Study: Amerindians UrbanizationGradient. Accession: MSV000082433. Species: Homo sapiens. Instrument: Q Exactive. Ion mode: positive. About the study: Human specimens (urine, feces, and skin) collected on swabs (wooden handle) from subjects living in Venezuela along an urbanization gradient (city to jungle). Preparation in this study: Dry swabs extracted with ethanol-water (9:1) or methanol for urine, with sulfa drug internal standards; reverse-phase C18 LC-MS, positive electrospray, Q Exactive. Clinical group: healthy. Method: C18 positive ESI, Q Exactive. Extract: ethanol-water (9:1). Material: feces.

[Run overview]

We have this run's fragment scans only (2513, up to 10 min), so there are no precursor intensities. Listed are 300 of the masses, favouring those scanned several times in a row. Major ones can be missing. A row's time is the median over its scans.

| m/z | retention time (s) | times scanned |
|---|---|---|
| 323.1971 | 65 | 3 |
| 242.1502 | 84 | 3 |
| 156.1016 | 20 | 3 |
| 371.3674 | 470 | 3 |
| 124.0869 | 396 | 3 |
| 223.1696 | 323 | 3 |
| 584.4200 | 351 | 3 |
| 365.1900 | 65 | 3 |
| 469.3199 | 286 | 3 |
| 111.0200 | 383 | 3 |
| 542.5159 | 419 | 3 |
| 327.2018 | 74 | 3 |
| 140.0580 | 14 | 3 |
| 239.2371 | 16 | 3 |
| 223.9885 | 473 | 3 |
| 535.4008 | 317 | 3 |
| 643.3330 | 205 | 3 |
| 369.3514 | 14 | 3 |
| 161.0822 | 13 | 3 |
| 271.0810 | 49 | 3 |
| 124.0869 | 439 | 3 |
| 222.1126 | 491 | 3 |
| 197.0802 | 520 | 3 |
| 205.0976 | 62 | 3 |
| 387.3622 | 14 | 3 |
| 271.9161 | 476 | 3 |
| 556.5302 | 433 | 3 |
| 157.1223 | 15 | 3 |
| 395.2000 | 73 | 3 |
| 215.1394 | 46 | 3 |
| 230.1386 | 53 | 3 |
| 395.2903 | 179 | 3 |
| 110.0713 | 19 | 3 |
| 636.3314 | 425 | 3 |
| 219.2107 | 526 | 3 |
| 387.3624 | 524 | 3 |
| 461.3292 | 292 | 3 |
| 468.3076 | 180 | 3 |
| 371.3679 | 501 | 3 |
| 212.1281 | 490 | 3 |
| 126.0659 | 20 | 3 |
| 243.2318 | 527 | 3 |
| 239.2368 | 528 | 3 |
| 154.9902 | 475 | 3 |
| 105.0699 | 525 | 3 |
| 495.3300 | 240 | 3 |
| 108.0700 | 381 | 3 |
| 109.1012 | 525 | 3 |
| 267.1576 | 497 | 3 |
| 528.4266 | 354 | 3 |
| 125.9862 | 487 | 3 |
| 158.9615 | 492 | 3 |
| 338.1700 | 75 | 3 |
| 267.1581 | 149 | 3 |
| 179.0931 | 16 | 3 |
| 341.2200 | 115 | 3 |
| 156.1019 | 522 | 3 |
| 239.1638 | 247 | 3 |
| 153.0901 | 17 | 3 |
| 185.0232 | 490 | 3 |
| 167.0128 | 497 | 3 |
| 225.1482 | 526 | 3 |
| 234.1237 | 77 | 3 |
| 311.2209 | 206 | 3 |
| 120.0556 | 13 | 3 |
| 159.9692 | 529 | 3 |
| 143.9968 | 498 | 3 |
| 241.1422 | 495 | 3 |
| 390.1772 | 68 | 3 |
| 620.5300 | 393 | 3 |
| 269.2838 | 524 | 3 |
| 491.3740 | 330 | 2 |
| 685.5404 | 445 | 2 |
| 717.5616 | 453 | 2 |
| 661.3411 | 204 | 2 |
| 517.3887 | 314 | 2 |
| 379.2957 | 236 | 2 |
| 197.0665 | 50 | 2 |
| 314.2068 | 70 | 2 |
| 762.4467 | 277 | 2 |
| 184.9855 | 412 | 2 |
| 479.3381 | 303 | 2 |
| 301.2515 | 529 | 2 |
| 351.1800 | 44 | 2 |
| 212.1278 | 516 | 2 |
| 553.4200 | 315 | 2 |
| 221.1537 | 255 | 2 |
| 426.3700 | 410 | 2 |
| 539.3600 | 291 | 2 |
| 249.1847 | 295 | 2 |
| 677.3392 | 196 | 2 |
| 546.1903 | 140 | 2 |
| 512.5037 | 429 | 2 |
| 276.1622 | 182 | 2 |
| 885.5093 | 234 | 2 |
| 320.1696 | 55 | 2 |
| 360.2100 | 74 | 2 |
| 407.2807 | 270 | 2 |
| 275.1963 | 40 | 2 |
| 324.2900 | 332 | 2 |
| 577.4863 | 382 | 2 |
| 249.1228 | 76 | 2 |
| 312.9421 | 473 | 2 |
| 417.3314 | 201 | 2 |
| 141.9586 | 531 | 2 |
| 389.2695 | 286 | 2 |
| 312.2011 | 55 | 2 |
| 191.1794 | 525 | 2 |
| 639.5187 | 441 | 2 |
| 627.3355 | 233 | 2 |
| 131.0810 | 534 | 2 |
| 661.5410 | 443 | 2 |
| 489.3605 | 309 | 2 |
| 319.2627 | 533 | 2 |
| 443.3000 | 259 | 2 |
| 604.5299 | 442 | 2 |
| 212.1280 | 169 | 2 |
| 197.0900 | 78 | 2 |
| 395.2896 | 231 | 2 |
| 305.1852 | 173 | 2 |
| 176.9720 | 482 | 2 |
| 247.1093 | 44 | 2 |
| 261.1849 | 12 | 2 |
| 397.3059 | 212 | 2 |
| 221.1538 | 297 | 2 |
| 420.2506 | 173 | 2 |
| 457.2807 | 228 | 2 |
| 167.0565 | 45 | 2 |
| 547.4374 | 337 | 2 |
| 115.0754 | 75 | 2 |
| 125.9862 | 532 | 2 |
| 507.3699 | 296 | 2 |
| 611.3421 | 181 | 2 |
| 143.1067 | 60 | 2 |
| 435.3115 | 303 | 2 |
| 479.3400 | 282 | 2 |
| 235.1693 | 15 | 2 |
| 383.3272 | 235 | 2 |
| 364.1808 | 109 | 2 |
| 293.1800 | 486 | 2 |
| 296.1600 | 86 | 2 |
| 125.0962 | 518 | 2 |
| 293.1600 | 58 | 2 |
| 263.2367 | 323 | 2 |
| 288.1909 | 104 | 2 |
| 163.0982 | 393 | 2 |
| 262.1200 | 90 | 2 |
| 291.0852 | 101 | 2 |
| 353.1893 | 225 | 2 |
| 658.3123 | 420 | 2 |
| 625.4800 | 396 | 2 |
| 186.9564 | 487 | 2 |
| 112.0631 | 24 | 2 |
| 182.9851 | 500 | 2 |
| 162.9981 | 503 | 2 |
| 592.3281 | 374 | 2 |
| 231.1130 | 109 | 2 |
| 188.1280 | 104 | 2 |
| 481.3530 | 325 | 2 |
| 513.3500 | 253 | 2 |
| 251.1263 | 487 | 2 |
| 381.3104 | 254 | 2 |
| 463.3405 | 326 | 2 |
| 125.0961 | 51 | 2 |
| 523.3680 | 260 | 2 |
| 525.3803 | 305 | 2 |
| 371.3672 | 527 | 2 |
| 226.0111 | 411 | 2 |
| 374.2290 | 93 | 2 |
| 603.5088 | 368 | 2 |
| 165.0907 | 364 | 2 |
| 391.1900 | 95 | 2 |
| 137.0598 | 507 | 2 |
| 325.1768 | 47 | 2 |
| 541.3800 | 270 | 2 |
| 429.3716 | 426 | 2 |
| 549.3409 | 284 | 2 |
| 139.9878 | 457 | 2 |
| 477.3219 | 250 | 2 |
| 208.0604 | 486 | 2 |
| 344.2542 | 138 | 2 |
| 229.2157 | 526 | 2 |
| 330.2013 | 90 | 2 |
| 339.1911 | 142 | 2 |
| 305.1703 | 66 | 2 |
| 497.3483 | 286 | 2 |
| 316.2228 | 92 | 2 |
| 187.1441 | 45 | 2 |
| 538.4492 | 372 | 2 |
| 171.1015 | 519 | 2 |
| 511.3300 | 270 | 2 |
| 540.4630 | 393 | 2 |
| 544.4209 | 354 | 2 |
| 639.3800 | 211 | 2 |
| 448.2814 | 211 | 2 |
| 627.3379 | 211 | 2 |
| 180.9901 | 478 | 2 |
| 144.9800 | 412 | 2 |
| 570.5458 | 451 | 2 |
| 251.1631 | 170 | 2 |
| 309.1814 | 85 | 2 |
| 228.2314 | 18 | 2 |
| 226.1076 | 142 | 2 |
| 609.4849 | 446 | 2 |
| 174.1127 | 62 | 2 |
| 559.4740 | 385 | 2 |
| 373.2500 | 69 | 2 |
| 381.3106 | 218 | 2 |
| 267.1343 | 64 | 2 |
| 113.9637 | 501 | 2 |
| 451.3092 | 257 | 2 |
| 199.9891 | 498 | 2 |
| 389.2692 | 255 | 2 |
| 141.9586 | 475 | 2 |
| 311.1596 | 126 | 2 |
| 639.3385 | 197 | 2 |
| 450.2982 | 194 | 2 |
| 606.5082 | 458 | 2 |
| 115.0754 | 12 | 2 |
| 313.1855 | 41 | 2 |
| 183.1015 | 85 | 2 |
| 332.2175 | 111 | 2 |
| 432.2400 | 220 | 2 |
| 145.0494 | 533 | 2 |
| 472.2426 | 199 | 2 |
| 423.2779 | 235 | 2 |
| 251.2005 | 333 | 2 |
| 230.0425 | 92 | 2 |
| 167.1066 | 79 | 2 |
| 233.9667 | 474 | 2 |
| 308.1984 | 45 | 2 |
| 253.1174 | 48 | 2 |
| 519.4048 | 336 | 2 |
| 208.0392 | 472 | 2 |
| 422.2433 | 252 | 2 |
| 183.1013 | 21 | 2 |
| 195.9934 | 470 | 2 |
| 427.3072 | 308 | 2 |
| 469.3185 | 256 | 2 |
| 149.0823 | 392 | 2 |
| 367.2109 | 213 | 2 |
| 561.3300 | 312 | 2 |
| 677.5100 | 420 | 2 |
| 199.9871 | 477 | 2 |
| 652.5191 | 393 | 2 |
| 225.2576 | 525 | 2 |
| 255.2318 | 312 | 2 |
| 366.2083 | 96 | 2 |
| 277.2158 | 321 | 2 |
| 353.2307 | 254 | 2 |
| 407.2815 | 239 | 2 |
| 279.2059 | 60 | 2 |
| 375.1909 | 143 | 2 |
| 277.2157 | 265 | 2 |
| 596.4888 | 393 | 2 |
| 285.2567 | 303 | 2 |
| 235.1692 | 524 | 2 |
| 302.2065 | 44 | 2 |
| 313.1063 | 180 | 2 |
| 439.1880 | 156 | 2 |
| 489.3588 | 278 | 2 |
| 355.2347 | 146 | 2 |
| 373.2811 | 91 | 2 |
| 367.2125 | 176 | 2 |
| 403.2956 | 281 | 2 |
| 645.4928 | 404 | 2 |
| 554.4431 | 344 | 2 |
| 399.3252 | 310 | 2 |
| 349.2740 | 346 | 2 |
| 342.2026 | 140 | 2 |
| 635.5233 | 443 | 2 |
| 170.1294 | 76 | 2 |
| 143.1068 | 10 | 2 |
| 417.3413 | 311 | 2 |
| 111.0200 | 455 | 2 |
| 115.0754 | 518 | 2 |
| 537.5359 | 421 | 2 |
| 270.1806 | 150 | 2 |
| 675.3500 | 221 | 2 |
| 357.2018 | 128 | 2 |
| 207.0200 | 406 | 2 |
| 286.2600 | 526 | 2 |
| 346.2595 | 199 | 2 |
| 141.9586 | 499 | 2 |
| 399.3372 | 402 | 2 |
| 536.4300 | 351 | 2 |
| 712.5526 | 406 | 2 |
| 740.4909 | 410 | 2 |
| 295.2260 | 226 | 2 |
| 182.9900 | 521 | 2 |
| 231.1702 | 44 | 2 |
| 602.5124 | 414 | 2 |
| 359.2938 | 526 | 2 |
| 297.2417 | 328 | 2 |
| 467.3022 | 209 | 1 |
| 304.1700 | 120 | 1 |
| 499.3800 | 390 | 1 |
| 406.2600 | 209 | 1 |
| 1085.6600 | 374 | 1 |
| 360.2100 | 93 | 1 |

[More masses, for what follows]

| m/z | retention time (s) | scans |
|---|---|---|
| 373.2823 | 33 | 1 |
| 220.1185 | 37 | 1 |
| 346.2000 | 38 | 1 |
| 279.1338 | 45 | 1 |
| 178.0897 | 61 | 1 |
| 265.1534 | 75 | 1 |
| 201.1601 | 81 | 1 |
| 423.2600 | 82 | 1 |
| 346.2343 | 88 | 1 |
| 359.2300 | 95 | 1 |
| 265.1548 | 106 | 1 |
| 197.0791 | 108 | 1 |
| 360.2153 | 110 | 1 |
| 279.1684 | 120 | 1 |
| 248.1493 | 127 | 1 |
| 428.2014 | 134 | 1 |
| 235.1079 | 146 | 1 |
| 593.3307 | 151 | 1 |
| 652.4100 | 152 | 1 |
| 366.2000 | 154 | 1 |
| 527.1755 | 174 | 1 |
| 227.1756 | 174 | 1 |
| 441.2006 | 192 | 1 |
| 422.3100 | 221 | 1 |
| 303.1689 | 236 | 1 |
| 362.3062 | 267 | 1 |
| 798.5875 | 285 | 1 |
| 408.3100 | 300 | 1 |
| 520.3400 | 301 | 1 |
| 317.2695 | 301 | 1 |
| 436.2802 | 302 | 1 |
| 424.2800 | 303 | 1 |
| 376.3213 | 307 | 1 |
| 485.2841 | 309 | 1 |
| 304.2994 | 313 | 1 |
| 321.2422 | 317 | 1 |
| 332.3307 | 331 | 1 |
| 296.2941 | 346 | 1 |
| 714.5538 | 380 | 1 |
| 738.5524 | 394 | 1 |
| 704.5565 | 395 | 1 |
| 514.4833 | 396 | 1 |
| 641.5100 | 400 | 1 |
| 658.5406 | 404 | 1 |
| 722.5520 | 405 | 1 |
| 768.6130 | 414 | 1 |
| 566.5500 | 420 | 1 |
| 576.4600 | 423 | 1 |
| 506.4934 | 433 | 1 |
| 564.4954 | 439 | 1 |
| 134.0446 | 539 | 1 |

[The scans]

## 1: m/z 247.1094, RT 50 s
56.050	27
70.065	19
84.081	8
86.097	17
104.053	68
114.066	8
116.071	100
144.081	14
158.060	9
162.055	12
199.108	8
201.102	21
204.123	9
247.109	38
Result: Likely Methionylproline, CSCCC(N)C(=O)N1CCCC1C(=O)O or a close isomer (C10H18N2O3S, [M+H]+). Estimated probability 0.72.
Fragment ions: 247.109 = C10H19N2O3S+ (precursor); 199.108 = C9H15N2O3+; 144.081 = C10H10N+; 116.071 = C5H10NO2+; 104.053 = C4H10NS+; 86.097 = C5H12N+; 84.081 = C5H10N+; 70.065 = C4H8N+; 56.050 = C3H6N+

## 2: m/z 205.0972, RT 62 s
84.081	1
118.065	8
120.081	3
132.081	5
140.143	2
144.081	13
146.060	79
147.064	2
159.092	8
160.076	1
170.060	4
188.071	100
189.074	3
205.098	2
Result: [M+H]+, C11H12N2O2, OC(=O)C(N)Cc1c[nH]c2ccccc12, Tryptophan [level 2] The spectrum does not separate it from O=C(O)CNCc1c[nH]c2ccccc12.
Fragment ions: 205.098 = C11H13N2O2+ (precursor); 188.071 = C11H10NO2+; 170.060 = C11H8NO+; 160.076 = C10H10NO+; 159.092 = C10H11N2+; 146.060 = C9H8NO+; 144.081 = C10H10N+; 132.081 = C9H10N+; 118.065 = C8H8N+

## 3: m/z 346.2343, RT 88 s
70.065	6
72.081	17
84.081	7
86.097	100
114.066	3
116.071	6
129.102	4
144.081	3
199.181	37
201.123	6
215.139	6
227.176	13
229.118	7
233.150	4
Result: [M+H]+ of C16H31N3O5; a weak lead is Leu-Leu-Thr, CC(C)CC(N)C(=O)NC(CC(C)C)C(=O)NC(C(=O)O)C(C)O or something close to it. Estimated probability 0.50.
Fragment ions: 229.118 = C10H17N2O4+; 227.176 = C12H23N2O2+; 215.139 = C10H19N2O3+; 201.123 = C9H17N2O3+; 199.181 = C11H23N2O+; 116.071 = C5H10NO2+; 86.097 = C5H12N+; 84.081 = C5H10N+; 72.081 = C4H10N+; 70.065 = C4H8N+

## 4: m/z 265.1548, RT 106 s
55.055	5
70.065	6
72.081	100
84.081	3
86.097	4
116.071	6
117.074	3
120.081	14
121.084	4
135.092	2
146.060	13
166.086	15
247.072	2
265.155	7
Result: Neutral formula C14H20N2O3 ([M+H]+); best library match Valylphenylalanine, SMILES CC(C)C(N)C(=O)NC(Cc1ccccc1)C(=O)O. Isomers are not excluded.
Fragment ions: 265.155 = C14H21N2O3+ (precursor); 166.086 = C9H12NO2+; 120.081 = C8H10N+ phenylalanine immonium; 116.071 = C5H10NO2+; 86.097 = C5H12N+; 84.081 = C5H10N+; 72.081 = C4H10N+ valine immonium; 70.065 = C4H8N+; 55.055 = C4H7+

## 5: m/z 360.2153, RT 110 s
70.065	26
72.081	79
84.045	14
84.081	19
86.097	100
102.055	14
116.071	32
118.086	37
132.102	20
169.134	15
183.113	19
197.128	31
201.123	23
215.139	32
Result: [M+H]+ of C16H29N3O6; a weak lead is Glu-Ile-Val, CCC(C)C(NC(=O)C(N)CCC(=O)O)C(=O)NC(C(=O)O)C(C)C or something close to it. Estimated probability 0.51.
Fragment ions: 215.139 = C10H19N2O3+; 201.123 = C9H17N2O3+; 197.128 = C10H17N2O2+; 183.113 = C9H15N2O2+; 169.134 = C9H17N2O+; 132.102 = C6H14NO2+; 118.086 = C5H12NO2+; 116.071 = C5H10NO2+; 102.055 = C4H8NO2+; 86.097 = C5H12N+; 84.081 = C5H10N+; 84.045 = C4H6NO+; 72.081 = C4H10N+; 70.065 = C4H8N+
Chance of each structure for C16H29N3O6 [M+H]+: Glu-Ile-Val, CCC(C)C(NC(=O)C(N)CCC(=O)O)C(=O)NC(C(=O)O)C(C)C 34%; Glu-Leu-Val, CC(C)CC(NC(=O)C(N)CCC(=O)O)C(=O)NC(C(=O)O)C(C)C 9%; other 57%

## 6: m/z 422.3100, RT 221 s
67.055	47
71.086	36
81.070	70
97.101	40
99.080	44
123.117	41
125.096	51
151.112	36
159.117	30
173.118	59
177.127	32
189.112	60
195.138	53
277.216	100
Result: Probably MG 18:1;O3, C21H40O7, as [M+NH4]+. Estimated probability 0.84.
Fragment ions: 277.216 = C18H29O2+; 195.138 = C12H19O2+; 189.112 = C9H17O4+; 177.127 = C12H17O+; 173.118 = C9H17O3+; 159.117 = C12H15+; 151.112 = C10H15O+; 125.096 = C8H13O+; 123.117 = C9H15+; 99.080 = C6H11O+; 97.101 = C7H13+; 81.070 = C6H9+; 71.086 = C5H11+; 67.055 = C5H7+

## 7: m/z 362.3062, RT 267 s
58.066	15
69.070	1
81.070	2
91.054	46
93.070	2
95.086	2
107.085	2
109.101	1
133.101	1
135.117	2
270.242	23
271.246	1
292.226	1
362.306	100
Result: Likely C[N+](C)(CCCCCCCCCCCCCC(=O)O)Cc1ccccc1 or a close isomer (C23H40NO2, [M]+). Estimated probability 0.74.
Fragment ions: 362.306 = C23H40NO2+ (precursor); 270.242 = C16H32NO2+; 95.086 = C7H11+; 91.054 = C7H7+; 81.070 = C6H9+; 58.066 = C3H8N+

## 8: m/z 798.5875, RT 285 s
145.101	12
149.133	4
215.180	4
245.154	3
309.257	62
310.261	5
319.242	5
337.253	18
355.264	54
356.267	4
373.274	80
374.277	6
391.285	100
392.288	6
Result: Likely 12-Ketolithocholic acid, CC(CCC(=O)O)C1CCC2C3CCC4CC(O)CCC4(C)C3CC(=O)C12C or a close isomer (C24H38O4, [2M+NH4]+). Another ion of the same compound would help confirm this. Estimated probability 0.78.
Fragment ions: 391.285 = C24H39O4+; 373.274 = C24H37O3+; 355.264 = C24H35O2+; 337.253 = C24H33O+; 319.242 = C24H31+; 309.257 = C23H33+; 215.180 = C16H23+; 149.133 = C11H17+; 145.101 = C11H13+

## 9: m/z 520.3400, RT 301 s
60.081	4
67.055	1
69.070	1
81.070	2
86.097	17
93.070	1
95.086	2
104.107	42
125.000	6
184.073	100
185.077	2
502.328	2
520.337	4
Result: lysophosphatidylcholine; LPC 18:2; C26H50NO7P; [M+H]+.
Fragment ions: 520.337 = C26H51NO7P+ (precursor); 184.073 = C5H15NO4P+; 125.000 = C2H6O4P+; 104.107 = C5H14NO+; 86.097 = C5H12N+; 60.081 = C3H10N+

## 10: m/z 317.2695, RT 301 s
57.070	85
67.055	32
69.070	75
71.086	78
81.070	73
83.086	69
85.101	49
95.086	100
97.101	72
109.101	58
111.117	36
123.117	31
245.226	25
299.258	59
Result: [M+H]+ of C18H36O4. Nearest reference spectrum 9,10-Dihydroxystearic acid, CCCCCCCCC(O)C(O)CCCCCCCC(=O)O; the fit is partial, so an isomer is as likely. Lipid shorthand: FA 18:0;O2. Branching and double-bond position are not determined by this spectrum.
Fragment ions: 109.101 = C8H13+; 97.101 = C7H13+; 95.086 = C7H11+; 83.086 = C6H11+; 81.070 = C6H9+; 71.086 = C5H11+; 69.070 = C5H9+; 67.055 = C5H7+; 57.070 = C4H9+

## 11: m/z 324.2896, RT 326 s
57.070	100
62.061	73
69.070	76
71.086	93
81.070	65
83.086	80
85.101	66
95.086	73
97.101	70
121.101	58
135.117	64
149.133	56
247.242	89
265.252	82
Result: NAE 18:2, C20H37NO2, [M+H]+; N-acylethanolamine by its class-specific fragments.
Fragment ions: 265.252 = C18H33O+; 247.242 = C18H31+; 149.133 = C11H17+; 135.117 = C10H15+; 97.101 = C7H13+; 95.086 = C7H11+; 85.101 = C6H13+; 83.086 = C6H11+; 81.070 = C6H9+; 71.086 = C5H11+; 69.070 = C5H9+; 62.061 = C2H8NO+; 57.070 = C4H9+

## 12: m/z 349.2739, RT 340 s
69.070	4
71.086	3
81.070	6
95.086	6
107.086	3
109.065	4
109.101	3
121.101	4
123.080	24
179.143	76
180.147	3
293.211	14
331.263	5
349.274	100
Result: [M+H]+ of C22H36O3; a weak lead is 12,15-Epoxy-13,14-dimethyleicosa-10,12,14-trienoic acid, CCCCCc1oc(C=CCCCCCCCCC(=O)O)c(C)c1C or something close to it. Estimated probability 0.54. Class: Fatty Acyls.
Fragment ions: 349.274 = C22H37O3+ (precursor); 331.263 = C22H35O2+; 293.211 = C18H29O3+; 179.143 = C12H19O+; 123.080 = C8H11O+; 109.101 = C8H13+; 109.065 = C7H9O+; 107.086 = C8H11+; 95.086 = C7H11+; 81.070 = C6H9+; 71.086 = C5H11+; 69.070 = C5H9+

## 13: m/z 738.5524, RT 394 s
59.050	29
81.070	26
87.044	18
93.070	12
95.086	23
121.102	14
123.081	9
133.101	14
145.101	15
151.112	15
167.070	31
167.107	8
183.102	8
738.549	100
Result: Tentatively the lipid HexCer 34:1;O3 (C40H77NO9, [M+Na]+). Another ion of the same compound would help confirm this. Estimated probability 0.61.
Fragment ions: 738.549 = C40H77NNaO9+ (precursor); 183.102 = C10H15O3+; 167.107 = C10H15O2+; 167.070 = C9H11O3+; 151.112 = C10H15O+; 145.101 = C11H13+; 123.081 = C8H11O+; 95.086 = C7H11+; 93.070 = C7H9+; 87.044 = C4H7O2+; 81.070 = C6H9+; 59.050 = C3H7O+

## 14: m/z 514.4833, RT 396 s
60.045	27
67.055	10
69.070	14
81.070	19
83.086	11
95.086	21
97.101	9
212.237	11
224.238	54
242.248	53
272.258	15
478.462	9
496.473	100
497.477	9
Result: Tentatively the lipid Cer 31:0;O3 (C31H63NO4, [M+H]+). Estimated probability 0.66.
Fragment ions: 496.473 = C31H62NO3+; 478.462 = C31H60NO2+; 272.258 = C16H34NO2+; 242.248 = C15H32NO+; 224.238 = C15H30N+; 212.237 = C14H30N+; 97.101 = C7H13+; 95.086 = C7H11+; 83.086 = C6H11+; 81.070 = C6H9+; 69.070 = C5H9+; 67.055 = C5H7+; 60.045 = C2H6NO+

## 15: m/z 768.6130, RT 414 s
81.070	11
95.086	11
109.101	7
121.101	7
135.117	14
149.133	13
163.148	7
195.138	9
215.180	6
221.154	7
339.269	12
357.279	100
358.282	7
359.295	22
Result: [M+NH4]+ of C48H78O6; a weak lead is CC(CCC(=O)O)C1CCC2C3CCC4CC(OC(=O)CCC(C)C5CCC6C7C(O)CC8CC(O)CCC8(C)C7CCC56C)CCC4(C)C3CCC12C or something close to it. Estimated probability 0.52. Class: Steroids and steroid derivatives.
Fragment ions: 359.295 = C24H39O2+; 357.279 = C24H37O2+; 339.269 = C24H35O+; 221.154 = C14H21O2+; 215.180 = C16H23+; 195.138 = C12H19O2+; 163.148 = C12H19+; 149.133 = C11H17+; 135.117 = C10H15+; 109.101 = C8H13+; 95.086 = C7H11+; 81.070 = C6H9+
Chance of each structure for C48H78O6 [M+NH4]+: CC(CCC(=O)O)C1CCC2C3CCC4CC(OC(=O)CCC(C)C5CCC6C7C(O)CC8CC(O)CCC8(C)C7CCC56C)CCC4(C)C3CCC12C 6%; CC(CCC(=O)O)C1CCC2C3CCC4CC(OC(=O)CCC(C)C5CCC6C7CC(O)C8CC(O)CCC8(C)C7CCC56C)CCC4(C)C3CCC12C 5%; CC(CCC(=O)OC1CCC2(C)C(C1)CC(O)C1C2CCC2(C)C(C(C)CCC(=O)O)CCC12)C1CCC2C3C(O)CC4CCCCC4(C)C3CCC12C 4%; other 85%

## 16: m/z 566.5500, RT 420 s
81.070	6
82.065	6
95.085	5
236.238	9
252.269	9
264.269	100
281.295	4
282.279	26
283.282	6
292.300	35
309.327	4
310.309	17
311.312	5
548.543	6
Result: [M+H]+ of Cer 36:1;O2, C36H71NO3 (rule-based lipid annotation). Sum composition; the individual chains are not resolved.
Fragment ions: 548.543 = C36H70NO2+; 310.309 = C20H40NO+; 292.300 = C20H38N+; 282.279 = C18H36NO+; 264.269 = C18H34N+; 252.269 = C17H34N+; 236.238 = C16H30N+; 95.085 = C7H11+; 82.065 = C5H8N+; 81.070 = C6H9+

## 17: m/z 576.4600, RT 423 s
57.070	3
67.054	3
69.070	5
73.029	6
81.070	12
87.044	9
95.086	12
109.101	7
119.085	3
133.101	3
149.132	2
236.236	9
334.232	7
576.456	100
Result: [M+Na]+ of C33H63NO5; a weak lead is CC(C)CCCCCCCCCCCC(=O)OC(CCCCCCCCCCC(C)C)CC(=O)NCC(=O)O or something close to it. Estimated probability 0.51. Class: Carboxylic acids and derivatives. Another ion of the same compound would help confirm this.
Fragment ions: 576.456 = C33H63NNaO5+ (precursor); 236.236 = C14H31NNa+; 149.132 = C11H17+; 119.085 = C9H11+; 109.101 = C8H13+; 95.086 = C7H11+; 87.044 = C4H7O2+; 81.070 = C6H9+; 73.029 = C3H5O2+; 69.070 = C5H9+; 67.054 = C5H7+; 57.070 = C4H9+

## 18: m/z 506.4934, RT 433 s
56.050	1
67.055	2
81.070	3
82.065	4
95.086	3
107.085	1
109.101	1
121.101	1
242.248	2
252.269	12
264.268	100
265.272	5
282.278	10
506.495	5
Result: Level 3: Cer 18:1;O2/15:0 | C33H65NO3 | [M+H-H2O]+. Double-bond positions are not determined.
Fragment ions: 506.495 = C33H64NO2+ (precursor); 282.278 = C18H36NO+; 264.268 = C18H34N+; 252.269 = C17H34N+; 82.065 = C5H8N+

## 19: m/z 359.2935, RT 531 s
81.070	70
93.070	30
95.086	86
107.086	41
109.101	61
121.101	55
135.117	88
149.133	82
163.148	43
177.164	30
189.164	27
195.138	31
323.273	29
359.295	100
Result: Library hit: Lithocholic acid; C24H40O3; [M+H-H2O]+; CC(CCC(=O)O)C1CCC2C3CCC4CC(O)CCC4(C)C3CCC12C. No standard was run, so an isomer is possible.
Fragment ions: 359.295 = C24H39O2+ (precursor); 323.273 = C24H35+; 195.138 = C12H19O2+; 189.164 = C14H21+; 177.164 = C13H21+; 163.148 = C12H19+; 149.133 = C11H17+; 135.117 = C10H15+; 109.101 = C8H13+; 107.086 = C8H11+; 95.086 = C7H11+; 93.070 = C7H9+; 81.070 = C6H9+

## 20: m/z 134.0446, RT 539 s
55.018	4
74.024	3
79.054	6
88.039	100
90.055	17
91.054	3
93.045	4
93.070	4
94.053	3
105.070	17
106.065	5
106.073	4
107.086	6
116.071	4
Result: [M+H]+ of C4H7NO4; best candidate, uncertain: Aspartic acid, NC(CC(=O)O)C(=O)O. Estimated probability 0.69.
Fragment ions: 90.055 = C3H8NO2+; 88.039 = C3H6NO2+
Chance of each structure for C4H7NO4 [M+H]+: Aspartic acid, NC(CC(=O)O)C(=O)O 69%; 2-(carboxyamino)propanoic acid, CC(NC(=O)O)C(=O)O 4%; other 27%

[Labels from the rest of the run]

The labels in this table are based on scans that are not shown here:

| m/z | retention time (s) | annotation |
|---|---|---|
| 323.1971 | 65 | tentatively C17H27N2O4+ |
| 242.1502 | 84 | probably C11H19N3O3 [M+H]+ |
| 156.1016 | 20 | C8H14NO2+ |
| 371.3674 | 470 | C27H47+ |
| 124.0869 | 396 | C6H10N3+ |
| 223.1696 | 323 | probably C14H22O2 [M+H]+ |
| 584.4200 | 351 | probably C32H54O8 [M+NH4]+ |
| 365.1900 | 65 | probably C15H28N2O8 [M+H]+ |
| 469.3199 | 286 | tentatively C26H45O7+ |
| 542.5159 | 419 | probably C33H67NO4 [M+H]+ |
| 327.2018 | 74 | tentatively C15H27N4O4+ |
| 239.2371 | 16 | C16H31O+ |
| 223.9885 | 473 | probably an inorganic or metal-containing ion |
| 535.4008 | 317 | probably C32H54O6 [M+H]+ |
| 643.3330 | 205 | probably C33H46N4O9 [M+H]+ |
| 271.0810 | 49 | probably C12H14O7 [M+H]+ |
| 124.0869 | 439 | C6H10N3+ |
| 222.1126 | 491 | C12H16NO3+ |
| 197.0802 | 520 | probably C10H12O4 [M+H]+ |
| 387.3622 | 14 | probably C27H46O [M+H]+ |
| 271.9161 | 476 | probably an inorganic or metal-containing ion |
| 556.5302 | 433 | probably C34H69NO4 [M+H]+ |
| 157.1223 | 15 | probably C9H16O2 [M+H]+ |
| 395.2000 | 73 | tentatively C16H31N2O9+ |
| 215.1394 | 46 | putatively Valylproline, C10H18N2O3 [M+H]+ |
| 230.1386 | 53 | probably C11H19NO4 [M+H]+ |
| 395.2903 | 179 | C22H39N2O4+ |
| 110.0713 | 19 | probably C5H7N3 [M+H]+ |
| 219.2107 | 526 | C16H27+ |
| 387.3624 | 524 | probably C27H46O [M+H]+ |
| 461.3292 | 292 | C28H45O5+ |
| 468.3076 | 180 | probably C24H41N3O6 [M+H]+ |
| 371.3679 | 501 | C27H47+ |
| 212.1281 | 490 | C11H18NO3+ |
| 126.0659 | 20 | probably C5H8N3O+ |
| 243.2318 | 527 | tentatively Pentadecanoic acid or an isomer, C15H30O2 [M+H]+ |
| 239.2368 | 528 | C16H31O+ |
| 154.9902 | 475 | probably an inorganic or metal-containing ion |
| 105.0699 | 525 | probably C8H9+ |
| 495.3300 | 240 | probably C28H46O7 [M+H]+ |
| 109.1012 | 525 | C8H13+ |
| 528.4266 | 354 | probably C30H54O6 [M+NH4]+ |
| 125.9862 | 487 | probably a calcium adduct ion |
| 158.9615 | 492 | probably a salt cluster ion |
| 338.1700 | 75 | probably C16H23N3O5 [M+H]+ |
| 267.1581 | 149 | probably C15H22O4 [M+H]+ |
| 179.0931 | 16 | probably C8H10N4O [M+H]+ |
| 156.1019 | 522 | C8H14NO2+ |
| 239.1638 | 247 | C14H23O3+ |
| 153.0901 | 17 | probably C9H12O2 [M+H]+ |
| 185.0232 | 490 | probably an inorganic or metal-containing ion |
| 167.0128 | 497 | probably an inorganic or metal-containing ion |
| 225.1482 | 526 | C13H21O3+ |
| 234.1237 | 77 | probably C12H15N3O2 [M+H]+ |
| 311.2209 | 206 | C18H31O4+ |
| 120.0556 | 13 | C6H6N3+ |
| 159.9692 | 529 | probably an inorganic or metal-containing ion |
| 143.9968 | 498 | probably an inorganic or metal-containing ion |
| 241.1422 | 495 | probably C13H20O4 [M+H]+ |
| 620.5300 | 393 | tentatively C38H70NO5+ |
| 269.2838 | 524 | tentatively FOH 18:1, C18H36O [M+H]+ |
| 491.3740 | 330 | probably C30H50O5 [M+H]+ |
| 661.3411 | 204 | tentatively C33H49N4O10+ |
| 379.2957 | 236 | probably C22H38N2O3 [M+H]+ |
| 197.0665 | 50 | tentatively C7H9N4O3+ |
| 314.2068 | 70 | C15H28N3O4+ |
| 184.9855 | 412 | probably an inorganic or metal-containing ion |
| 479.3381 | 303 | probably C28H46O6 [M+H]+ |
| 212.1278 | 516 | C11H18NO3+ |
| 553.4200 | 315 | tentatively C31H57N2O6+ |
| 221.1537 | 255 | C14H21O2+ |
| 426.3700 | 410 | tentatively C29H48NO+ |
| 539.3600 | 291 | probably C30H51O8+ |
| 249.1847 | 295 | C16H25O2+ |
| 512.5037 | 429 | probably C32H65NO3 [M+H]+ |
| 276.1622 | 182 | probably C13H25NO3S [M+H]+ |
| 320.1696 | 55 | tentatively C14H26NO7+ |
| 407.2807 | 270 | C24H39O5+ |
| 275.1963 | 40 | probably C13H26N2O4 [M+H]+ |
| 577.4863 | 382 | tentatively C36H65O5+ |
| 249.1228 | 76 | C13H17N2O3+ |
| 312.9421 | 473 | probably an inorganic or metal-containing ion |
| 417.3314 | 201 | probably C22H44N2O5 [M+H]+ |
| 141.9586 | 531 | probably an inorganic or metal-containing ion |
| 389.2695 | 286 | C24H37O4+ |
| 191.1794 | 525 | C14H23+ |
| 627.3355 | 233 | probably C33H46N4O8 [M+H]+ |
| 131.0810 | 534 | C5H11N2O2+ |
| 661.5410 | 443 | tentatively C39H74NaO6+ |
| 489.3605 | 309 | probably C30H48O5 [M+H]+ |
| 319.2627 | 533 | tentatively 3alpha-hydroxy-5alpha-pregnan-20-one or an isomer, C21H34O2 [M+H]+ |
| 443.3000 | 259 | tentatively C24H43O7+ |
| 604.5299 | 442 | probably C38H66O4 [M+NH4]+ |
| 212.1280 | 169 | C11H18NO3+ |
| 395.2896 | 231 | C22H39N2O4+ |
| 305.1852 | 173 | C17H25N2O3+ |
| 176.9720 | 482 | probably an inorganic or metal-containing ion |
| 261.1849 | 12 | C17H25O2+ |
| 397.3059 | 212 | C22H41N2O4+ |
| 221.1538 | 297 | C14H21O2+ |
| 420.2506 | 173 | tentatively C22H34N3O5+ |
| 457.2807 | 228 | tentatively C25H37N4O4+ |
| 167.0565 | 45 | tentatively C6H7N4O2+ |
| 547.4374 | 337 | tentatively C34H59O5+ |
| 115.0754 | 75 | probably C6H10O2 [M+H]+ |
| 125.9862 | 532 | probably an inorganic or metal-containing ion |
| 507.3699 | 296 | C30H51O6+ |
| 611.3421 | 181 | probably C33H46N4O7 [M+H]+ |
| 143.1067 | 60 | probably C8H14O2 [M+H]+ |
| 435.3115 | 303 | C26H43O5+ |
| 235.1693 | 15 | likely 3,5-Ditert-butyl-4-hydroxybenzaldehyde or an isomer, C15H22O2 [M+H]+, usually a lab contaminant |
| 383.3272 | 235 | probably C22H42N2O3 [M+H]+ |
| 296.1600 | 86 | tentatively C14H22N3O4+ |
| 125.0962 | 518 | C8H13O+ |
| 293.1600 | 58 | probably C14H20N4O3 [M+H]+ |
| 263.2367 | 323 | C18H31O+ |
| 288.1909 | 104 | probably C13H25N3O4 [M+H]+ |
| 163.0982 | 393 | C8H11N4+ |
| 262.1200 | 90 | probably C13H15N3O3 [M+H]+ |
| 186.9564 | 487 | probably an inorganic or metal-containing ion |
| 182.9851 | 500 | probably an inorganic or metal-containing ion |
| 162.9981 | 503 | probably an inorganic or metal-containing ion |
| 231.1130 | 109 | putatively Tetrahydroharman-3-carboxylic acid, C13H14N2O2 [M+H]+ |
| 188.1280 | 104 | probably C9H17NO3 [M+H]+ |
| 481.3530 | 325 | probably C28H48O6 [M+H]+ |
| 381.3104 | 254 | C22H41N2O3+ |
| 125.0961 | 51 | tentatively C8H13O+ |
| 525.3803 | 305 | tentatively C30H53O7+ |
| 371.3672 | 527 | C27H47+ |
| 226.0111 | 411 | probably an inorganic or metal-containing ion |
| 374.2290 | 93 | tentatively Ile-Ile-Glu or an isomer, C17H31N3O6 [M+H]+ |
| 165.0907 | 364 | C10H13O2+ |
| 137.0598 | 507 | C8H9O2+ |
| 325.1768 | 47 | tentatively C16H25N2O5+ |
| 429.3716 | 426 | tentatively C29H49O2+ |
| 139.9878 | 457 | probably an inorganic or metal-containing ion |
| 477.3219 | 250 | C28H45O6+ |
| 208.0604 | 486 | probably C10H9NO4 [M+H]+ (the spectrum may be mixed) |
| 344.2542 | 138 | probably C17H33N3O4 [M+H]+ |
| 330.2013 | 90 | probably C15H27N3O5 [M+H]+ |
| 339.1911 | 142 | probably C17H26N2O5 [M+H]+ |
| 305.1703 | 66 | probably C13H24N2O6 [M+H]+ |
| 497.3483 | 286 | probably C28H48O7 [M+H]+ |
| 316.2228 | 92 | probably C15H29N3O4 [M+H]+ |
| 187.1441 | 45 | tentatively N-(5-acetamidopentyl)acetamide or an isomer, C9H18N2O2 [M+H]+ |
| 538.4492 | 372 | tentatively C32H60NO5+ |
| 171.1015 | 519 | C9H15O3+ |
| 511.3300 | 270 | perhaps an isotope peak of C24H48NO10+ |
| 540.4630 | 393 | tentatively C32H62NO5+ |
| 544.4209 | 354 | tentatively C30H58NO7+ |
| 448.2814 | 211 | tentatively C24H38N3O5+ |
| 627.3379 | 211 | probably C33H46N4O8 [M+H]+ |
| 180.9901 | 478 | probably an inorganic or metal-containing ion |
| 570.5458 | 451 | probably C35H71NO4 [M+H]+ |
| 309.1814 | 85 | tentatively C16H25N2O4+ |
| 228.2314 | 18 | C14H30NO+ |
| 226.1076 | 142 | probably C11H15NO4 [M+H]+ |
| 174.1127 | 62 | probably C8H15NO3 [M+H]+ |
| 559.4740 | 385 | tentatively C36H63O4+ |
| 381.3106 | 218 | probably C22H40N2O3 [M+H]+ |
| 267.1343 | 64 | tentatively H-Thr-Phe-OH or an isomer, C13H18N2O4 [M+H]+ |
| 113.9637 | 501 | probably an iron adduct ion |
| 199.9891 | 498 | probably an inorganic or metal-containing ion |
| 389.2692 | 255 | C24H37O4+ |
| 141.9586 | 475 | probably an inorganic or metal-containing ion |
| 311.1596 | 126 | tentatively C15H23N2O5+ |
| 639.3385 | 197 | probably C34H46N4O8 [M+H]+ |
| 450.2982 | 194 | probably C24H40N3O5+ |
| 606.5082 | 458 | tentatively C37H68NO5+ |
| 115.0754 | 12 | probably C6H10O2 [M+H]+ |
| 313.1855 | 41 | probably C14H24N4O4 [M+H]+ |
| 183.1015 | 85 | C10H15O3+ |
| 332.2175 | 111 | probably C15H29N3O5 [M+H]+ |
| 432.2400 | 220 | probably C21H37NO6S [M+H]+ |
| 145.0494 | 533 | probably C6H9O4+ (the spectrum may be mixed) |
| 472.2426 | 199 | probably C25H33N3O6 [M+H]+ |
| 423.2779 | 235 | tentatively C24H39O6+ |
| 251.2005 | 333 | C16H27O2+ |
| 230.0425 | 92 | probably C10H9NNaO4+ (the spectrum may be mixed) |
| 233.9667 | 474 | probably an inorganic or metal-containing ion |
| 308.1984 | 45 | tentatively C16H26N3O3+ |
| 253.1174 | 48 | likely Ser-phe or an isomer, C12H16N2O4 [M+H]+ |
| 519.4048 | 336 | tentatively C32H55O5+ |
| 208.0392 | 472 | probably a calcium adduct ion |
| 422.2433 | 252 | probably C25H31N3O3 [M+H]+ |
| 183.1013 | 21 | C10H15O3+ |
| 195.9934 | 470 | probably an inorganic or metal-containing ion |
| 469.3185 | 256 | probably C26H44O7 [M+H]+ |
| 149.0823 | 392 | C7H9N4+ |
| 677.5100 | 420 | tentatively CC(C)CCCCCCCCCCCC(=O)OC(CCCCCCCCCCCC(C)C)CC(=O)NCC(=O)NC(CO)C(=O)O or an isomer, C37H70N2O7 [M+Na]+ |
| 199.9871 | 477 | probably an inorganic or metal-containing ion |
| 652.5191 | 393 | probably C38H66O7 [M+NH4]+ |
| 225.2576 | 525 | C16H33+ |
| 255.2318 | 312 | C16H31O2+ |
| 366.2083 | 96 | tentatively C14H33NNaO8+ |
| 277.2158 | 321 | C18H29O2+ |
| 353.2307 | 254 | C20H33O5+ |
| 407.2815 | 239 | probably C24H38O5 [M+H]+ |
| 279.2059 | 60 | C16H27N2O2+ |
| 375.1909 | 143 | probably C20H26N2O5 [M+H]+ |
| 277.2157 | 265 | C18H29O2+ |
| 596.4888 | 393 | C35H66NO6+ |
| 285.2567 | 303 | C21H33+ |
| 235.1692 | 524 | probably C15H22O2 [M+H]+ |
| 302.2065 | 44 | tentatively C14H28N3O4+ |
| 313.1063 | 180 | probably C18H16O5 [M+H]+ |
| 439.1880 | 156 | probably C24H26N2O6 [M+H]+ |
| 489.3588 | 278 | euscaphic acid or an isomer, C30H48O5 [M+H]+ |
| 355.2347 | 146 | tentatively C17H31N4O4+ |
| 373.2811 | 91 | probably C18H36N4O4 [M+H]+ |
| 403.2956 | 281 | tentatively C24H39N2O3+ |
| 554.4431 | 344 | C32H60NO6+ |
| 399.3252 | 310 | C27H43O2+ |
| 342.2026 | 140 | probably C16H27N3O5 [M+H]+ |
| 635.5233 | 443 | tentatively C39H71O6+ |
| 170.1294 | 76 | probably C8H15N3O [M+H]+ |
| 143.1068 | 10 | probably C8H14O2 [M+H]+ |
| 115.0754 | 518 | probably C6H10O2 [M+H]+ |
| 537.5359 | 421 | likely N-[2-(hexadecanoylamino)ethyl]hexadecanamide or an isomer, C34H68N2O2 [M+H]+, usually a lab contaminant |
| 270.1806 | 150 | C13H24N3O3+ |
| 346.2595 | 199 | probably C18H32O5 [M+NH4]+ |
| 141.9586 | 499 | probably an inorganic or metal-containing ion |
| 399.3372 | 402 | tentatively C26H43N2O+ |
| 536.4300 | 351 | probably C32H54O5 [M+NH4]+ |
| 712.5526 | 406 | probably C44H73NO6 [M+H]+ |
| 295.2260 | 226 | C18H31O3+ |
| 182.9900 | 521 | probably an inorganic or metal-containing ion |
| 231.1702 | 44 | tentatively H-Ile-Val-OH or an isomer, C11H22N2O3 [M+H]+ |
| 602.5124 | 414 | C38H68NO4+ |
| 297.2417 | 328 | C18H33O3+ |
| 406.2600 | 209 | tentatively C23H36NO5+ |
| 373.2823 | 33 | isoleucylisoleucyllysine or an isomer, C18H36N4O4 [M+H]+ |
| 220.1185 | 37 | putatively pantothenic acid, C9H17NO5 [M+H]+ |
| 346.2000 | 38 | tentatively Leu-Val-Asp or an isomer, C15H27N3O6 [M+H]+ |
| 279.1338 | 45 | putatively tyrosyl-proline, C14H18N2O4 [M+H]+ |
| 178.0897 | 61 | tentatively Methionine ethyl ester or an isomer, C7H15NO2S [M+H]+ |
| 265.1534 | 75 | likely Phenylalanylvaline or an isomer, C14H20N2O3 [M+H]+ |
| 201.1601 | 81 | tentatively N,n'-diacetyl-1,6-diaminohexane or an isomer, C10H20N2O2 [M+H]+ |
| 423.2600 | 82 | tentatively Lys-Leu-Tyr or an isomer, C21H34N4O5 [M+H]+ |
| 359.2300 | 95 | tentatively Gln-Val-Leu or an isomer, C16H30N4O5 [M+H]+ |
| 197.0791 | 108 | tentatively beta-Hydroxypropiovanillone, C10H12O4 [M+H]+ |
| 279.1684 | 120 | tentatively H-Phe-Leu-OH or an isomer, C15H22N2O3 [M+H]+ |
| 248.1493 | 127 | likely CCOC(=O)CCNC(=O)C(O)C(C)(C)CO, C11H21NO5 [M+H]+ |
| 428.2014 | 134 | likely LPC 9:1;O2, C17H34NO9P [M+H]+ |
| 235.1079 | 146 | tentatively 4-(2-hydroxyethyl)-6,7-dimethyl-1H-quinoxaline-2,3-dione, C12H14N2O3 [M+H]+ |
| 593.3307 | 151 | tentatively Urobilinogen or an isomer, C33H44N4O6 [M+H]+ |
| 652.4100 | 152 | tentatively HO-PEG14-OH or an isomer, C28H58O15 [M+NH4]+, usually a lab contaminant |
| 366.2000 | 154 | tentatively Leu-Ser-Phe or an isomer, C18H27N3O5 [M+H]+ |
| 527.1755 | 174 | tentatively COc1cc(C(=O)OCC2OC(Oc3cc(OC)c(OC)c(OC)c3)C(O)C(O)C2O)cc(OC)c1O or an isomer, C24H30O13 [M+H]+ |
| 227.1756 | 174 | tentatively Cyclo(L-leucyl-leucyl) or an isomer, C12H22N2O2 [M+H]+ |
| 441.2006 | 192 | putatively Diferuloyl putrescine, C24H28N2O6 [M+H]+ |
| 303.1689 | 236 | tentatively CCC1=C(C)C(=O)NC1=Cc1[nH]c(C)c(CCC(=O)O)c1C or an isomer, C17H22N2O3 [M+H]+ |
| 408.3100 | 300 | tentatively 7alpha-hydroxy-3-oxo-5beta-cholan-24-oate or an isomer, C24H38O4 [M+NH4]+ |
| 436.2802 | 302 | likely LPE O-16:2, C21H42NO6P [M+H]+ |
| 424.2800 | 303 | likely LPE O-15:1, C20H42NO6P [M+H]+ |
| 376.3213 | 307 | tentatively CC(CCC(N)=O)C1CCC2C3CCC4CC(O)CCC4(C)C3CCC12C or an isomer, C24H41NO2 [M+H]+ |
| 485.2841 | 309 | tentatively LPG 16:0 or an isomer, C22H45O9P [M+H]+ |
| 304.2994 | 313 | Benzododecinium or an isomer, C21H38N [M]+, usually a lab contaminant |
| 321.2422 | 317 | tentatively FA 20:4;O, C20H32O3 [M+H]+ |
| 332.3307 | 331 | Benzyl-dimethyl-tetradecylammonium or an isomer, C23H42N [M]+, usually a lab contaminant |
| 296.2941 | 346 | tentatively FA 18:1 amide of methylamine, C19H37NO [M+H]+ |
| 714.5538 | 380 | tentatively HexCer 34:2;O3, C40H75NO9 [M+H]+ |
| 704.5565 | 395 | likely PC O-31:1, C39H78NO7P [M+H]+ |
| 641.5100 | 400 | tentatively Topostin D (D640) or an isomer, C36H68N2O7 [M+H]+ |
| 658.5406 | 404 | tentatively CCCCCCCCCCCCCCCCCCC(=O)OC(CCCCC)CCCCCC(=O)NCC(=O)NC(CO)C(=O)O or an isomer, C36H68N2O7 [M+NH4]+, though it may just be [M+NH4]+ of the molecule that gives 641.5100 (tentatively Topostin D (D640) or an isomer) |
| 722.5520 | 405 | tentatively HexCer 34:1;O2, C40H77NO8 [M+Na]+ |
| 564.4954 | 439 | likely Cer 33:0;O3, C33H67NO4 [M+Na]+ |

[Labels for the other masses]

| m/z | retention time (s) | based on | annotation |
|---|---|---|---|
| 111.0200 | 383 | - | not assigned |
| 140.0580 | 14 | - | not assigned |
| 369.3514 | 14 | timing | probably [M+H-H2O]+ of the molecule that gives 387.3622 (C27H46O) |
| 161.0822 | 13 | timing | probably [M+H-H2O]+ of the molecule that gives 179.0931 (C8H10N4O) |
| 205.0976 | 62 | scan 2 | putatively Tryptophan or an isomer, C11H12N2O2 [M+H]+ |
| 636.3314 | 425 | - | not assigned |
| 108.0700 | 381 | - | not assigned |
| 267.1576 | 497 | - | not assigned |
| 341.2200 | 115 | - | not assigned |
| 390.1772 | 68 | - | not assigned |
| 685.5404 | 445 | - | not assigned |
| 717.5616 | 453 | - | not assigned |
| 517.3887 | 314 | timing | probably [M+H-H2O]+ of the molecule that gives 535.4008 (C32H54O6) |
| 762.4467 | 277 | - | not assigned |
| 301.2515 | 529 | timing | probably [M+H-H2O]+ of the molecule that gives 319.2627 (tentatively 3alpha-hydroxy-5alpha-pregnan-20-one or an isomer) |
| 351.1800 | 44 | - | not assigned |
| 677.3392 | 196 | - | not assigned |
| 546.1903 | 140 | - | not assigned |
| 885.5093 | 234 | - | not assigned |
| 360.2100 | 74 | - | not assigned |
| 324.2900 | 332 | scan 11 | NAE 18:2, C20H37NO2 [M+H]+ |
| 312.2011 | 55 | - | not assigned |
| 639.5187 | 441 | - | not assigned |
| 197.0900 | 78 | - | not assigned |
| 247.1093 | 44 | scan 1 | likely Methionylproline or an isomer, C10H18N2O3S [M+H]+ |
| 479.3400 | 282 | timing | probably [M+H-H2O]+ of the molecule that gives 497.3483 (C28H48O7) |
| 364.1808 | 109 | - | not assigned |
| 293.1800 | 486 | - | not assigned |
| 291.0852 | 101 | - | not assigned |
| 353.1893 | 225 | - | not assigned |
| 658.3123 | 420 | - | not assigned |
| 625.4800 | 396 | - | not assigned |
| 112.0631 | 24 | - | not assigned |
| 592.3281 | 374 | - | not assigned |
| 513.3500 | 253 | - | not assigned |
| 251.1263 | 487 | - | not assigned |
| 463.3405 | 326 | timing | probably [M+H-H2O]+ of the molecule that gives 481.3530 (C28H48O6) |
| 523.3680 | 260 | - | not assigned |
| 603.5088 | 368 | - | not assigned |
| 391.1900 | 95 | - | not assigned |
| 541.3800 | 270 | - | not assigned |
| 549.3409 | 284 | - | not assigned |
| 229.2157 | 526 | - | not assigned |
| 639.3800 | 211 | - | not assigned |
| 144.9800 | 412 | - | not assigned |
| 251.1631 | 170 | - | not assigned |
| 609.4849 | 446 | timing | probably [M+Na]+ of the molecule that gives 604.5299 (C38H66O4) |
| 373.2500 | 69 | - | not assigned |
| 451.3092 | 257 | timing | probably [M+H-H2O]+ of the molecule that gives 469.3185 (C26H44O7) |
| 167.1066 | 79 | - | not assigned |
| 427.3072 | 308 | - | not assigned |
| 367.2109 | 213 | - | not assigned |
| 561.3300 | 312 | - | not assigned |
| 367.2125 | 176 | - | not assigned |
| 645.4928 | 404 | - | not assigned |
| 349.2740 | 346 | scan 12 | tentatively 12,15-Epoxy-13,14-dimethyleicosa-10,12,14-trienoic acid or an isomer, C22H36O3 [M+H]+ |
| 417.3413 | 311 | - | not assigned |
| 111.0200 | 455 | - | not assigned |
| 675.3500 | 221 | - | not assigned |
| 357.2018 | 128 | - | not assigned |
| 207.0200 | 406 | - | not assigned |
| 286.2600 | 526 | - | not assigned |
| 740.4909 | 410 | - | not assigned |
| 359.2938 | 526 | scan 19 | putatively Lithocholic acid, C24H40O3 [M+H-H2O]+ |
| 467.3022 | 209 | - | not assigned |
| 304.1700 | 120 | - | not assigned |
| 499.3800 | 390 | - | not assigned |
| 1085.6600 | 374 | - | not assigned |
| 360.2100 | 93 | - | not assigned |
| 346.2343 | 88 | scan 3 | tentatively Leu-Leu-Thr or an isomer, C16H31N3O5 [M+H]+ |
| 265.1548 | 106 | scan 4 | putatively Valylphenylalanine, C14H20N2O3 [M+H]+ |
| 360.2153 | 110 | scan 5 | tentatively Glu-Ile-Val or an isomer, C16H29N3O6 [M+H]+ |
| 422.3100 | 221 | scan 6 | likely MG 18:1;O3, C21H40O7 [M+NH4]+ |
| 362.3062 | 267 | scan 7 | likely C[N+](C)(CCCCCCCCCCCCCC(=O)O)Cc1ccccc1 or an isomer, C23H40NO2 [M]+ |
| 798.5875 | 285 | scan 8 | likely 12-Ketolithocholic acid or an isomer, C24H38O4 [2M+NH4]+ |
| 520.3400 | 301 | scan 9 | LPC 18:2, C26H50NO7P [M+H]+ |
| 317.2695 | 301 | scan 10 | tentatively 9,10-Dihydroxystearic acid or an isomer, C18H36O4 [M+H]+ |
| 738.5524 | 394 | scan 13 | tentatively HexCer 34:1;O3, C40H77NO9 [M+Na]+ |
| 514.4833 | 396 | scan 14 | tentatively Cer 31:0;O3, C31H63NO4 [M+H]+ |
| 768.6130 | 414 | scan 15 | tentatively CC(CCC(=O)O)C1CCC2C3CCC4CC(OC(=O)CCC(C)C5CCC6C7C(O)CC8CC(O)CCC8(C)C7CCC56C)CCC4(C)C3CCC12C or an isomer, C48H78O6 [M+NH4]+ |
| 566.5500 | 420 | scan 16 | Cer 36:1;O2, C36H71NO3 [M+H]+ |
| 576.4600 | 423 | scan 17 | tentatively CC(C)CCCCCCCCCCCC(=O)OC(CCCCCCCCCCC(C)C)CC(=O)NCC(=O)O or an isomer, C33H63NO5 [M+Na]+ |
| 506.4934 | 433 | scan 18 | Cer 18:1;O2/15:0, C33H65NO3 [M+H-H2O]+ |
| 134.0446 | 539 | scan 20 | tentatively Aspartic acid, C4H7NO4 [M+H]+ |

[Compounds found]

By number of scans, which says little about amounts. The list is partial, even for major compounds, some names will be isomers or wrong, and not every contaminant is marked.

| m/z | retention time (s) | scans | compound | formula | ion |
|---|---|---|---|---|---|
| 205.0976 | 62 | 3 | putatively Tryptophan or an isomer | C11H12N2O2 | [M+H]+ |
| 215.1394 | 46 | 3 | putatively Valylproline | C10H18N2O3 | [M+H]+ |
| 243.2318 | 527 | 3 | tentatively Pentadecanoic acid or an isomer | C15H30O2 | [M+H]+ |
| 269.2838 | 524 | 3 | tentatively FOH 18:1 | C18H36O | [M+H]+ |
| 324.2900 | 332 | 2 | NAE 18:2 | C20H37NO2 | [M+H]+ |
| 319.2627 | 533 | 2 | tentatively 3alpha-hydroxy-5alpha-pregnan-20-one or an isomer | C21H34O2 | [M+H]+ |
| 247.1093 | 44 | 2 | likely Methionylproline or an isomer | C10H18N2O3S | [M+H]+ |
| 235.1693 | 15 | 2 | likely 3,5-Ditert-butyl-4-hydroxybenzaldehyde or an isomer, usually a lab contaminant | C15H22O2 | [M+H]+ |
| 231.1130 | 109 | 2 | putatively Tetrahydroharman-3-carboxylic acid | C13H14N2O2 | [M+H]+ |
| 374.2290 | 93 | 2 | tentatively Ile-Ile-Glu or an isomer | C17H31N3O6 | [M+H]+ |
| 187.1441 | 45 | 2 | tentatively N-(5-acetamidopentyl)acetamide or an isomer | C9H18N2O2 | [M+H]+ |
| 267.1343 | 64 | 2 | tentatively H-Thr-Phe-OH or an isomer | C13H18N2O4 | [M+H]+ |
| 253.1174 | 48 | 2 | likely Ser-phe or an isomer | C12H16N2O4 | [M+H]+ |
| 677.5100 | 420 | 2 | tentatively CC(C)CCCCCCCCCCCC(=O)OC(CCCCCCCCCCCC(C)C)CC(=O)NCC(=O)NC(CO)C(=O)O or an isomer | C37H70N2O7 | [M+Na]+ |
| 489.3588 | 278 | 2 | euscaphic acid or an isomer | C30H48O5 | [M+H]+ |
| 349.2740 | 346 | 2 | tentatively 12,15-Epoxy-13,14-dimethyleicosa-10,12,14-trienoic acid or an isomer | C22H36O3 | [M+H]+ |
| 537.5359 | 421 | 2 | likely N-[2-(hexadecanoylamino)ethyl]hexadecanamide or an isomer, usually a lab contaminant | C34H68N2O2 | [M+H]+ |
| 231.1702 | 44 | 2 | tentatively H-Ile-Val-OH or an isomer | C11H22N2O3 | [M+H]+ |
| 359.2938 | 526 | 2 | putatively Lithocholic acid | C24H40O3 | [M+H-H2O]+ |
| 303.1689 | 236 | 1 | tentatively CCC1=C(C)C(=O)NC1=Cc1[nH]c(C)c(CCC(=O)O)c1C or an isomer | C17H22N2O3 | [M+H]+ |
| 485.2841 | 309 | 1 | tentatively LPG 16:0 or an isomer | C22H45O9P | [M+H]+ |
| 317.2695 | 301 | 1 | tentatively 9,10-Dihydroxystearic acid or an isomer | C18H36O4 | [M+H]+ |
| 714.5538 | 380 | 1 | tentatively HexCer 34:2;O3 | C40H75NO9 | [M+H]+ |
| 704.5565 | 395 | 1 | likely PC O-31:1 | C39H78NO7P | [M+H]+ |
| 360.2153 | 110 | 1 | tentatively Glu-Ile-Val or an isomer | C16H29N3O6 | [M+H]+ |
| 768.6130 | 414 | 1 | tentatively CC(CCC(=O)O)C1CCC2C3CCC4CC(OC(=O)CCC(C)C5CCC6C7C(O)CC8CC(O)CCC8(C)C7CCC56C)CCC4(C)C3CCC12C or an isomer | C48H78O6 | [M+NH4]+ |
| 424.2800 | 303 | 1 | likely LPE O-15:1 | C20H42NO6P | [M+H]+ |
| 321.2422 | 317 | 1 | tentatively FA 20:4;O | C20H32O3 | [M+H]+ |
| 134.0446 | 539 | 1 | tentatively Aspartic acid | C4H7NO4 | [M+H]+ |
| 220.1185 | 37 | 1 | putatively pantothenic acid | C9H17NO5 | [M+H]+ |
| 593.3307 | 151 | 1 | tentatively Urobilinogen or an isomer | C33H44N4O6 | [M+H]+ |
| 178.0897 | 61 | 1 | tentatively Methionine ethyl ester or an isomer | C7H15NO2S | [M+H]+ |
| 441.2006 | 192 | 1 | putatively Diferuloyl putrescine | C24H28N2O6 | [M+H]+ |
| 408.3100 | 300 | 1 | tentatively 7alpha-hydroxy-3-oxo-5beta-cholan-24-oate or an isomer | C24H38O4 | [M+NH4]+ |
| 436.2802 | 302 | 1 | likely LPE O-16:2 | C21H42NO6P | [M+H]+ |
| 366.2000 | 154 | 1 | tentatively Leu-Ser-Phe or an isomer | C18H27N3O5 | [M+H]+ |
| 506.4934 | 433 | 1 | Cer 18:1;O2/15:0 | C33H65NO3 | [M+H-H2O]+ |
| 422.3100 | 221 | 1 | likely MG 18:1;O3 | C21H40O7 | [M+NH4]+ |
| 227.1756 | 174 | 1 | tentatively Cyclo(L-leucyl-leucyl) or an isomer | C12H22N2O2 | [M+H]+ |
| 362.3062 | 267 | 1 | likely C[N+](C)(CCCCCCCCCCCCCC(=O)O)Cc1ccccc1 or an isomer | C23H40NO2 | [M]+ |
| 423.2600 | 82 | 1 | tentatively Lys-Leu-Tyr or an isomer | C21H34N4O5 | [M+H]+ |
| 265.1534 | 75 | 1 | likely Phenylalanylvaline or an isomer | C14H20N2O3 | [M+H]+ |
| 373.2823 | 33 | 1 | isoleucylisoleucyllysine or an isomer | C18H36N4O4 | [M+H]+ |
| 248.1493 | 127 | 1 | likely CCOC(=O)CCNC(=O)C(O)C(C)(C)CO | C11H21NO5 | [M+H]+ |
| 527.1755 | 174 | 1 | tentatively COc1cc(C(=O)OCC2OC(Oc3cc(OC)c(OC)c(OC)c3)C(O)C(O)C2O)cc(OC)c1O or an isomer | C24H30O13 | [M+H]+ |
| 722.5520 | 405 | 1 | tentatively HexCer 34:1;O2 | C40H77NO8 | [M+Na]+ |
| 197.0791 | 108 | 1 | tentatively beta-Hydroxypropiovanillone | C10H12O4 | [M+H]+ |
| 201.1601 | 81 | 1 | tentatively N,n'-diacetyl-1,6-diaminohexane or an isomer | C10H20N2O2 | [M+H]+ |
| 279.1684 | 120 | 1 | tentatively H-Phe-Leu-OH or an isomer | C15H22N2O3 | [M+H]+ |
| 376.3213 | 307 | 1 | tentatively CC(CCC(N)=O)C1CCC2C3CCC4CC(O)CCC4(C)C3CCC12C or an isomer | C24H41NO2 | [M+H]+ |
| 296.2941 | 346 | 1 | tentatively FA 18:1 amide of methylamine | C19H37NO | [M+H]+ |
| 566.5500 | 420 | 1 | Cer 36:1;O2 | C36H71NO3 | [M+H]+ |
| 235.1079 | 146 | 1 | tentatively 4-(2-hydroxyethyl)-6,7-dimethyl-1H-quinoxaline-2,3-dione | C12H14N2O3 | [M+H]+ |
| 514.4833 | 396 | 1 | tentatively Cer 31:0;O3 | C31H63NO4 | [M+H]+ |
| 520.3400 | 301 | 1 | LPC 18:2 | C26H50NO7P | [M+H]+ |
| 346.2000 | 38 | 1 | tentatively Leu-Val-Asp or an isomer | C15H27N3O6 | [M+H]+ |
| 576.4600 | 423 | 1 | tentatively CC(C)CCCCCCCCCCCC(=O)OC(CCCCCCCCCCC(C)C)CC(=O)NCC(=O)O or an isomer | C33H63NO5 | [M+Na]+ |
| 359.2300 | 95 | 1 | tentatively Gln-Val-Leu or an isomer | C16H30N4O5 | [M+H]+ |
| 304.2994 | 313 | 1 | Benzododecinium or an isomer, usually a lab contaminant | C21H38N | [M]+ |
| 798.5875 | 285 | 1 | likely 12-Ketolithocholic acid or an isomer | C24H38O4 | [2M+NH4]+ |
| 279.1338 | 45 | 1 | putatively tyrosyl-proline | C14H18N2O4 | [M+H]+ |
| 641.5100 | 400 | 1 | tentatively Topostin D (D640) or an isomer | C36H68N2O7 | [M+H]+ |
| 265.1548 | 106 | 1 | putatively Valylphenylalanine | C14H20N2O3 | [M+H]+ |
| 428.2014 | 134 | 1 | likely LPC 9:1;O2 | C17H34NO9P | [M+H]+ |
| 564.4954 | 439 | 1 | likely Cer 33:0;O3 | C33H67NO4 | [M+Na]+ |
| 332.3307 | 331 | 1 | Benzyl-dimethyl-tetradecylammonium or an isomer, usually a lab contaminant | C23H42N | [M]+ |
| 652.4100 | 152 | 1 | tentatively HO-PEG14-OH or an isomer, usually a lab contaminant | C28H58O15 | [M+NH4]+ |
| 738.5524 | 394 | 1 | tentatively HexCer 34:1;O3 | C40H77NO9 | [M+Na]+ |
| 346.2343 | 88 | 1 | tentatively Leu-Leu-Thr or an isomer | C16H31N3O5 | [M+H]+ |